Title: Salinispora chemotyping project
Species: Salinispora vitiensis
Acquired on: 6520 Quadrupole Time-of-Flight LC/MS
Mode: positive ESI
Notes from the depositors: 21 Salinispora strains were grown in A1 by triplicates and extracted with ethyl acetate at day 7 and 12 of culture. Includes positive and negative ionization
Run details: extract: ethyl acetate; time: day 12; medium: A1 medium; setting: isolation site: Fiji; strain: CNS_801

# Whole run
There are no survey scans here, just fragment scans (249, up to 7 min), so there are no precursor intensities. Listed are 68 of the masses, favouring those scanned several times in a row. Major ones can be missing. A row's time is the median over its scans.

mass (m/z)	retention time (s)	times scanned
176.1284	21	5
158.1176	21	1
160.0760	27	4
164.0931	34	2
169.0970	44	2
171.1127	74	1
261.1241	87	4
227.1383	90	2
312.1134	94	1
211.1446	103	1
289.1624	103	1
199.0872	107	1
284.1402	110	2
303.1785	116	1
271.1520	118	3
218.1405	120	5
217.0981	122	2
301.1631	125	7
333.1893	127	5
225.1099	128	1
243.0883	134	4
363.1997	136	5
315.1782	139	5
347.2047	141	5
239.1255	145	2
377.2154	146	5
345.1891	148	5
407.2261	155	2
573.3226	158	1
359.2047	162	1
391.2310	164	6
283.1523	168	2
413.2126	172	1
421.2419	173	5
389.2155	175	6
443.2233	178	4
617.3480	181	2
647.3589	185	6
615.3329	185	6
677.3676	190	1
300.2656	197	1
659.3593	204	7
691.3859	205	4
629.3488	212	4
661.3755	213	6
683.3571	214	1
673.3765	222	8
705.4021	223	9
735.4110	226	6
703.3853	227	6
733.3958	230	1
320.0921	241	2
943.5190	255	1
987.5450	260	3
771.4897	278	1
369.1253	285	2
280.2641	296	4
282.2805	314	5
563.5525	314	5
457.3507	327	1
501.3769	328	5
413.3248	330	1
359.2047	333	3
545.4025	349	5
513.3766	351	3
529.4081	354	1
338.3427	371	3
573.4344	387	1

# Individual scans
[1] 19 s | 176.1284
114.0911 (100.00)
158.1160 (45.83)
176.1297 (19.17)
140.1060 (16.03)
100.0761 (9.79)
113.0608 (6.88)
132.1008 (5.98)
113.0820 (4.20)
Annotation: Ion C8H18NO3+, likely [M+H]+ of C8H17NO3; structure open.
Candidates for C8H17NO3 [M+H]+, with the chance of each:
- Rhodosamine, CC(O)C(O)C(CC=O)N(C)C, p=0.18
- 4-(dimethylamino)-6-methyloxane-2,5-diol, CC1OC(O)CC(N(C)C)C1O, p=0.10
- Desosamine, CC(O)CC(C(O)C=O)N(C)C, p=0.04
- not listed, p=0.68
Peak assignments:
- 100.0761 C5H10NO+
- 114.0911 C6H12NO+
- 132.1008 C6H14NO2+
- 140.1060 C8H14NO+
- 176.1297 precursor

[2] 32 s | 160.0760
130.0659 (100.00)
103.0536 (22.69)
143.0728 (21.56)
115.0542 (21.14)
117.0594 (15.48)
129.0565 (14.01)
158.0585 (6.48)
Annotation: Ion C10H10NO+, likely [M+H]+ of C10H9NO; structure open.
Peak assignments:
- 103.0536 C8H7+
- 115.0542 C9H7+
- 129.0565 C9H7N+•
- 130.0659 C9H8N+
- 143.0728 C10H9N+•

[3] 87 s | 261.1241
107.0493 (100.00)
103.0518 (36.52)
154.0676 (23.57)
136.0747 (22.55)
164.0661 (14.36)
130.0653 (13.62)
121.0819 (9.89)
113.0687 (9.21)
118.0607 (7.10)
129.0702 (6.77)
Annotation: Ion C14H17N2O3+, likely [M+H]+ of C14H16N2O3; structure open.
Candidates for C14H16N2O3 [M+H]+, with the chance of each:
- cyclo(tyrosyl-prolyl), O=C1NC(Cc2ccc(O)cc2)C(=O)N2CCCC12, p=0.19
- not listed, p=0.81
Peak assignments:
- 107.0493 C7H7O+
- 129.0702 C10H9+
- 130.0653 C9H8N+
- 136.0747 C8H10NO+

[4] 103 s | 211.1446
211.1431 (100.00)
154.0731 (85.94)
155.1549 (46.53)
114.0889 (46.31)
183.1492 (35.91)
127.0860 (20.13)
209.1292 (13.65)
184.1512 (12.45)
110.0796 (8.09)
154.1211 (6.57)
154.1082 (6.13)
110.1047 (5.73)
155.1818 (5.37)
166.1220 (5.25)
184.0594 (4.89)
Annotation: Likely Cyclo(proline-leucine), CC(C)CC1NC(=O)C2CCCN2C1=O or a close isomer (C11H18N2O2, [M+H]+).
Candidates for C11H18N2O2 [M+H]+, with the chance of each:
- Cyclo(proline-leucine), CC(C)CC1NC(=O)C2CCCN2C1=O, p=0.39
- not listed, p=0.61
Peak assignments:
- 127.0860 C6H11N2O+
- 154.0731 C7H10N2O2+•
- 154.1211 C9H16NO+
- 155.1549 C9H19N2+
- 166.1220 C10H16NO+
- 183.1492 C10H19N2O+
- 211.1431 precursor

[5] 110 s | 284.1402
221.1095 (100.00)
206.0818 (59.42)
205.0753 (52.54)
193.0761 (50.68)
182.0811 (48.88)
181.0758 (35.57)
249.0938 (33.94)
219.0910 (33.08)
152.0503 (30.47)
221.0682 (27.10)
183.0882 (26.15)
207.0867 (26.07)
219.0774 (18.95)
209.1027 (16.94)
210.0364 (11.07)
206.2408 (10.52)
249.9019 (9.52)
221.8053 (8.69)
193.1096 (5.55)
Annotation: Ion C16H18N3O2+, likely [M+H]+ of C16H17N3O2; structure open.

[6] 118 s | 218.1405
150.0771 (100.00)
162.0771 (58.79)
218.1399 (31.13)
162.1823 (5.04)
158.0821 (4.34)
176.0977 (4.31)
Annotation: Ion C11H16N5+, likely [M+H]+ of C11H15N5; structure open.
Candidates for C11H15N5 [M+H]+, with the chance of each:
- 9-methyl-N-(3-methylbut-2-enyl)purin-6-amine, CC(C)=CCNc1ncnc2c1ncn2C, p=0.50
- CC(C)=CCNc1ncnc2c1cnn2C, p=0.07
- 7-methyl-N-(3-methylbut-2-enyl)purin-6-amine, CC(C)=CCNc1ncnc2ncn(C)c12, p=0.07
- not listed, p=0.36
Peak assignments:
- 150.0771 C6H8N5+
- 162.0771 C7H8N5+
- 218.1399 precursor

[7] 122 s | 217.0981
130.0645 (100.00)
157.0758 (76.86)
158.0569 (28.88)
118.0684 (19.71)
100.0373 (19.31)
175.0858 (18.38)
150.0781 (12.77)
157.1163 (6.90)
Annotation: Tentatively N-Acetyl-beta-oxotryptamine, CC(=O)NCC(=O)c1c[nH]c2ccccc12 (C12H12N2O2, [M+H]+).
Candidates for C12H12N2O2 [M+H]+, with the chance of each:
- N-Acetyl-beta-oxotryptamine, CC(=O)NCC(=O)c1c[nH]c2ccccc12, p=0.70
- N-[(1S)-1-(1H-indol-3-yl)-2-oxoethyl]acetamide, CC(=O)NC(C=O)c1c[nH]c2ccccc12, p=0.04
- not listed, p=0.26
Peak assignments:
- 130.0645 C9H8N+
- 150.0781 C8H10N2O+•
- 157.0758 C10H9N2+
- 175.0858 C10H11N2O+

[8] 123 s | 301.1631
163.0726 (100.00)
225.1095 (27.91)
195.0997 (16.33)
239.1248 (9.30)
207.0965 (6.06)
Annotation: Ion C11H21N6O4+, likely [M+H]+ of C11H20N6O4; structure open.
Candidates, with the chance of each:
- COCNc1nc(N(CO)COC)nc(N(CO)COC)n1 as [M+H-H2O]+, p=0.18
- COCNc1nc(NC(C)=O)nc(N(COC)COC)n1 as [M+H]+, p=0.07
- COCN(CO)c1nc(NCO)nc(N(COC)COC)n1 as [M+H-H2O]+, p=0.06
- COCNc1nc(N(C)COC)nc(N(C=O)COC)n1 as [M+H]+, p=0.04
- not listed, p=0.65
Peak assignments:
- 163.0726 C6H7N6+
- 225.1095 C8H13N6O2+
- 239.1248 C9H15N6O2+

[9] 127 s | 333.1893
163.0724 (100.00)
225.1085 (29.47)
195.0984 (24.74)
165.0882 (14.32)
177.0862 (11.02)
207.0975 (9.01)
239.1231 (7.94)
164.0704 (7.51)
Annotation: Ion C12H25N6O5+, likely [M+H]+ of C12H24N6O5; structure open.
Candidates for C12H24N6O5 [M+H]+, with the chance of each:
- COCN(COC)c1nc(NCO)nc(N(COC)COC)n1, p=0.47
- COCNc1nc(N(CO)COC)nc(N(COC)COC)n1, p=0.30
- not listed, p=0.23
Peak assignments:
- 163.0724 C6H7N6+
- 164.0704 C9H10NO2+
- 165.0882 C6H9N6+
- 177.0862 C6H13N2O4+
- 195.0984 C6H15N2O5+
- 207.0975 C7H15N2O5+
- 239.1231 C9H15N6O2+

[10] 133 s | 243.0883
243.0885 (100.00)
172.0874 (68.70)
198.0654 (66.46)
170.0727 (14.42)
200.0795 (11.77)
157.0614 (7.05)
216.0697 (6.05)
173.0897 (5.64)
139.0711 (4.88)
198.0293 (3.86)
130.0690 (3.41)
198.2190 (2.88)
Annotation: Putatively lumichrome (C12H10N4O2, [M+H]+): Cc1cc2nc3[nH]c(=O)[nH]c(=O)c3nc2cc1C.
Peak assignments:
- 172.0874 C10H10N3+
- 198.0654 C11H8N3O+
- 243.0885 precursor

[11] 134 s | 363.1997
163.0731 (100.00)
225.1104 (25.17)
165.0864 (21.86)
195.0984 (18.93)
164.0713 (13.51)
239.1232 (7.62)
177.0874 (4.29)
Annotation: Ion C13H27N6O6+, likely [M+H]+ of C13H26N6O6; structure open.
Candidates for C13H26N6O6 [M+H]+, with the chance of each:
- COCN(CO)c1nc(N(CO)COC)nc(N(COC)COC)n1, p=0.47
- COCN(COC)c1nc(N(CO)CO)nc(N(COC)COC)n1, p=0.21
- COCN(CO)c1nc(N(COC)COC)nc(N(CO)C(C)O)n1, p=0.03
- not listed, p=0.29
Peak assignments:
- 163.0731 C6H7N6+
- 164.0713 C9H10NO2+
- 165.0864 C5H13N2O4+
- 239.1232 C8H19N2O6+

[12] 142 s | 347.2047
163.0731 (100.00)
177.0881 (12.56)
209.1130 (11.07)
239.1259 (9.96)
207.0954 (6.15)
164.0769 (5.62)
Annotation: Tentatively COCNc1nc(N(COC)COC)nc(N(COC)COC)n1 (C13H26N6O5, [M+H]+). Likely class: Triazines.
Candidates for C13H26N6O5 [M+H]+, with the chance of each:
- COCNc1nc(N(COC)COC)nc(N(COC)COC)n1, p=0.69
- not listed, p=0.31
Peak assignments:
- 163.0731 C6H7N6+
- 177.0881 C7H9N6+
- 209.1130 C7H17N2O5+

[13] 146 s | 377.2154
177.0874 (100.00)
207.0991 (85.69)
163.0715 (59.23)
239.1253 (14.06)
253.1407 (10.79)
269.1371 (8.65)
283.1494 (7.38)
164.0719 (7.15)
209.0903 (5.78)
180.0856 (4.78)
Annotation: [M+H]+ of C14H28N6O6; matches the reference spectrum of O(C)CN(CO)c1nc(N(COC)COC)nc(N(COC)COC)n1.
Peak assignments:
- 207.0991 C8H11N6O+
- 239.1253 C11H17N3O3+•
- 253.1407 C9H21N2O6+
- 283.1494 C11H19N6O3+

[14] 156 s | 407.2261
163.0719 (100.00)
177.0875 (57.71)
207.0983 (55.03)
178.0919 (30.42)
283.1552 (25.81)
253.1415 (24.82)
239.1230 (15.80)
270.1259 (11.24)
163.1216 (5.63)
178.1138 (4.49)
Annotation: Ion C15H31N6O7+, likely [M+H]+ of C15H30N6O7; structure open.
Candidates for C15H30N6O7 [M+H]+, with the chance of each:
- COCOCN(COC)c1nc(N(CO)COC)nc(N(COC)COC)n1, p=0.49
- not listed, p=0.51
Peak assignments:
- 163.1216 C10H15N2+
- 239.1230 C8H19N2O6+

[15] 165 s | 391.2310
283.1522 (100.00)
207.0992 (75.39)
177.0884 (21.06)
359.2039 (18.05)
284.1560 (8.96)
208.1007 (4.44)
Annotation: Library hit: Hexa(methoxymethyl)melamine; C15H30N6O6; [M+H]+; COCN(COC)c1nc(N(COC)COC)nc(N(COC)COC)n1.
Peak assignments:
- 177.0884 C7H9N6+
- 207.0992 C8H11N6O+
- 283.1522 C13H21N3O4+•
- 359.2039 C14H27N6O5+

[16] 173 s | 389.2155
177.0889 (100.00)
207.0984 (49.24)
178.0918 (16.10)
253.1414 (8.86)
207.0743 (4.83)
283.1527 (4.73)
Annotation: Ion C15H29N6O6+, likely [M+H]+ of C15H28N6O6; structure open.
Candidates for C15H28N6O6 [M+H]+, with the chance of each:
- COCN(COC)c1nc(N(COC)COC)nc(N2COC(C)OC2)n1, p=0.10
- COCN(COC)c1nc(N(COC)COC)nc(N(COC)C(C)=O)n1 (in silico), p=0.03
- not listed, p=0.87
Peak assignments:
- 177.0889 C7H9N6+

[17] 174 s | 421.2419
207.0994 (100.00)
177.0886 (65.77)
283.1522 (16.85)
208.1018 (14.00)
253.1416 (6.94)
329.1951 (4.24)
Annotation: [M+H]+ of C16H32N6O7, probably COCOCN(COC)c1nc(N(COC)COC)nc(N(COC)COC)n1.
Candidates for C16H32N6O7 [M+H]+, with the chance of each:
- COCOCN(COC)c1nc(N(COC)COC)nc(N(COC)COC)n1, p=0.76
- not listed, p=0.24
Peak assignments:
- 177.0886 C7H9N6+
- 207.0994 C8H11N6O+

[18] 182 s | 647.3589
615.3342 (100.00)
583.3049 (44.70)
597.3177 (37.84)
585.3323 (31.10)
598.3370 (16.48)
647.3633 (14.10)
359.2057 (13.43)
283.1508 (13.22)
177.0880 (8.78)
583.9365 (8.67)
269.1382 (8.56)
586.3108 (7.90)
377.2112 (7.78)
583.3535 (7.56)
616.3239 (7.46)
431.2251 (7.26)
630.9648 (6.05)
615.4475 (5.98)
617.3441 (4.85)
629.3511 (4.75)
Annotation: Ion C40H47N4O4+, likely [M+H]+ of C40H46N4O4; structure open.
Candidates for C40H46N4O4 [M+H]+, with the chance of each:
- CCC12C=CCN3CCC4(c5ccccc5NC45OC4(CC)CC67CC(C(=O)OC)=C8Nc9ccccc9C8(CCN6C4C5C1)C7O)C32, p=0.21
- CCC12CC34CC(C(=O)OC)=C5Nc6ccccc6C56CCN3C1C1CC3(C(C)O)CCCN5CCC7(c8ccccc8N(C64)C17O2)C53 (in silico), p=0.05
- not listed, p=0.74
Peak assignments:
- 177.0880 C6H13N2O4+
- 269.1382 C15H17N4O+
- 283.1508 C13H21N3O4+•
- 359.2057 C19H27N4O3+
- 377.2112 C25H29O3+
- 431.2251 C29H27N4+
- 583.3049 C38H39N4O2+
- 585.3323 C39H43N3O2+•
- 597.3177 C39H41N4O2+
- 615.3342 C39H43N4O3+
- 617.3441 C39H45N4O3+
- 629.3511 C40H45N4O3+
- 647.3633 precursor

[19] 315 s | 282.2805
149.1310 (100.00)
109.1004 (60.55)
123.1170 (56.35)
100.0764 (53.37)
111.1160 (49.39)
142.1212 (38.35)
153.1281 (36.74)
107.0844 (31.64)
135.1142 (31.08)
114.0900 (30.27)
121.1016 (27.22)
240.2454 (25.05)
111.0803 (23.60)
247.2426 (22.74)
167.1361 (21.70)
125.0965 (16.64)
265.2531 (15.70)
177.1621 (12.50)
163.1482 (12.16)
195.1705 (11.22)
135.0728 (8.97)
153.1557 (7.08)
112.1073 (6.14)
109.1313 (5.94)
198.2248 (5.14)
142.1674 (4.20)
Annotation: Ion C18H36NO+, likely [M+H]+ of C18H35NO; structure open.
Peak assignments:
- 100.0764 C5H10NO+
- 107.0844 C8H11+
- 109.1004 C8H13+
- 111.0803 C7H11O+
- 111.1160 C8H15+
- 114.0900 C6H12NO+
- 121.1016 C9H13+
- 123.1170 C9H15+
- 125.0965 C8H13O+
- 142.1212 C8H16NO+
- 149.1310 C11H17+
- 153.1281 C10H17O+
- 247.2426 C18H31+
- 265.2531 C18H33O+

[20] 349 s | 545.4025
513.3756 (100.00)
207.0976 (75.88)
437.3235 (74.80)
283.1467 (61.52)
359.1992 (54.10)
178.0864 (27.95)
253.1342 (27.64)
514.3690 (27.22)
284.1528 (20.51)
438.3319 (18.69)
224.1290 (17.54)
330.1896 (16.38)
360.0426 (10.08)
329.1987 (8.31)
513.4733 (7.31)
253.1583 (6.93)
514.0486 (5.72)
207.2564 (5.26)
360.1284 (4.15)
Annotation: Ion C26H53N6O6+, likely [M+H]+ of C26H52N6O6; structure open.
Candidates for C26H52N6O6 [M+H]+, with the chance of each:
- CCCCCCCCCCCCOCN(COC)c1nc(N(COC)COC)nc(N(COC)COC)n1 (in silico), p=0.21
- not listed, p=0.79
Peak assignments:
- 178.0864 C10H12NO2+
- 224.1290 C12H18NO3+
- 253.1342 C16H17N2O+
- 253.1583 C18H21O+
- 283.1467 C22H19+
- 330.1896 C16H28NO6+
- 437.3235 C24H43N3O4+•
- 438.3319 C24H44N3O4+
- 513.3756 C25H49N6O5+

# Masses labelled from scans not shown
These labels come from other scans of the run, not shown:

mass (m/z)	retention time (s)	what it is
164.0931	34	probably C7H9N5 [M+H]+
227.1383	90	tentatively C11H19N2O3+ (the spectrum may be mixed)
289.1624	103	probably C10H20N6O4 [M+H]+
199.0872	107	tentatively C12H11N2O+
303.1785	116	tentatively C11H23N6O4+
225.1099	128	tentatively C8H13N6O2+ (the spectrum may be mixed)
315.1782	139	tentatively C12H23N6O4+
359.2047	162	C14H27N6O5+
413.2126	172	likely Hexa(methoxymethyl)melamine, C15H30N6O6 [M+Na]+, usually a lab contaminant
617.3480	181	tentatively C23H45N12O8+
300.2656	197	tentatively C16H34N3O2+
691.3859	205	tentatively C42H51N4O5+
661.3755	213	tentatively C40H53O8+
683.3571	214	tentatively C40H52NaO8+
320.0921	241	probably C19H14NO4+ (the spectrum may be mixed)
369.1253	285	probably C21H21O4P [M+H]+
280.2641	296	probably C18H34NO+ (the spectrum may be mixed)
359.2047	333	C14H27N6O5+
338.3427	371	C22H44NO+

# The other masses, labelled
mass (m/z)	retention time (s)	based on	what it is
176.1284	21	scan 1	probably C8H17NO3 [M+H]+
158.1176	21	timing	probably [M+H-H2O]+ of the molecule that gives 176.1284 (C8H17NO3)
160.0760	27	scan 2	probably C10H9NO [M+H]+
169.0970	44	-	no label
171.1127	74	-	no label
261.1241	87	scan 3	probably C14H16N2O3 [M+H]+
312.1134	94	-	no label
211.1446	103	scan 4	likely Cyclo(proline-leucine) or an isomer, C11H18N2O2 [M+H]+
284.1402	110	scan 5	probably C16H17N3O2 [M+H]+
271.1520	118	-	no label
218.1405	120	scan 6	probably C11H15N5 [M+H]+
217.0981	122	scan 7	tentatively N-Acetyl-beta-oxotryptamine, C12H12N2O2 [M+H]+
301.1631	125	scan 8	probably C11H20N6O4 [M+H]+
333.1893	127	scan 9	probably C12H24N6O5 [M+H]+
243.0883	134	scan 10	putatively lumichrome, C12H10N4O2 [M+H]+
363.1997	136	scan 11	probably C13H26N6O6 [M+H]+
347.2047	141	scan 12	tentatively COCNc1nc(N(COC)COC)nc(N(COC)COC)n1, C13H26N6O5 [M+H]+, usually a lab contaminant
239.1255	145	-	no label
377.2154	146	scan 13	putatively COCN(CO)c1nc(N(COC)COC)nc(N(COC)COC)n1, C14H28N6O6 [M+H]+, usually a lab contaminant
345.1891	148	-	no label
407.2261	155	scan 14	probably C15H30N6O7 [M+H]+
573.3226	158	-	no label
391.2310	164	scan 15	putatively Hexa(methoxymethyl)melamine, C15H30N6O6 [M+H]+, usually a lab contaminant
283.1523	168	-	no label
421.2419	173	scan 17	likely COCOCN(COC)c1nc(N(COC)COC)nc(N(COC)COC)n1, C16H32N6O7 [M+H]+, usually a lab contaminant
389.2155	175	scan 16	probably C15H28N6O6 [M+H]+
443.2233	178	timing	probably [M+Na]+ of the molecule that gives 421.2419 (likely COCOCN(COC)c1nc(N(COC)COC)nc(N(COC)COC)n1), usually a lab contaminant
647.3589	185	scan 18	probably C40H46N4O4 [M+H]+
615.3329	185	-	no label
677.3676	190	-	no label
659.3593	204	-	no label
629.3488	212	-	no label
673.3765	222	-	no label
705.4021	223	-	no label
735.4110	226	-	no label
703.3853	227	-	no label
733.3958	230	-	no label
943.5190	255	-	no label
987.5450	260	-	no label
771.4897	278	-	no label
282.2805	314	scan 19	probably C18H35NO [M+H]+
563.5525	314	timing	probably [2M+H]+ of the molecule that gives 282.2805 (C18H35NO)
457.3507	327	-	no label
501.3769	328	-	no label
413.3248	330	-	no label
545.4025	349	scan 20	probably C26H52N6O6 [M+H]+
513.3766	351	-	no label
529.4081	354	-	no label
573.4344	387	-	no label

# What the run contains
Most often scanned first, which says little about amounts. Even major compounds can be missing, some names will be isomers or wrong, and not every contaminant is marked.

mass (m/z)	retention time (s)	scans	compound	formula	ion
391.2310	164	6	putatively Hexa(methoxymethyl)melamine, usually a lab contaminant	C15H30N6O6	[M+H]+
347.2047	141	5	tentatively COCNc1nc(N(COC)COC)nc(N(COC)COC)n1, usually a lab contaminant	C13H26N6O5	[M+H]+
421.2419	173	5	likely COCOCN(COC)c1nc(N(COC)COC)nc(N(COC)COC)n1, usually a lab contaminant	C16H32N6O7	[M+H]+
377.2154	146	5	putatively COCN(CO)c1nc(N(COC)COC)nc(N(COC)COC)n1, usually a lab contaminant	C14H28N6O6	[M+H]+
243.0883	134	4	putatively lumichrome	C12H10N4O2	[M+H]+
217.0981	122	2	tentatively N-Acetyl-beta-oxotryptamine	C12H12N2O2	[M+H]+
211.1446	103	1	likely Cyclo(proline-leucine) or an isomer	C11H18N2O2	[M+H]+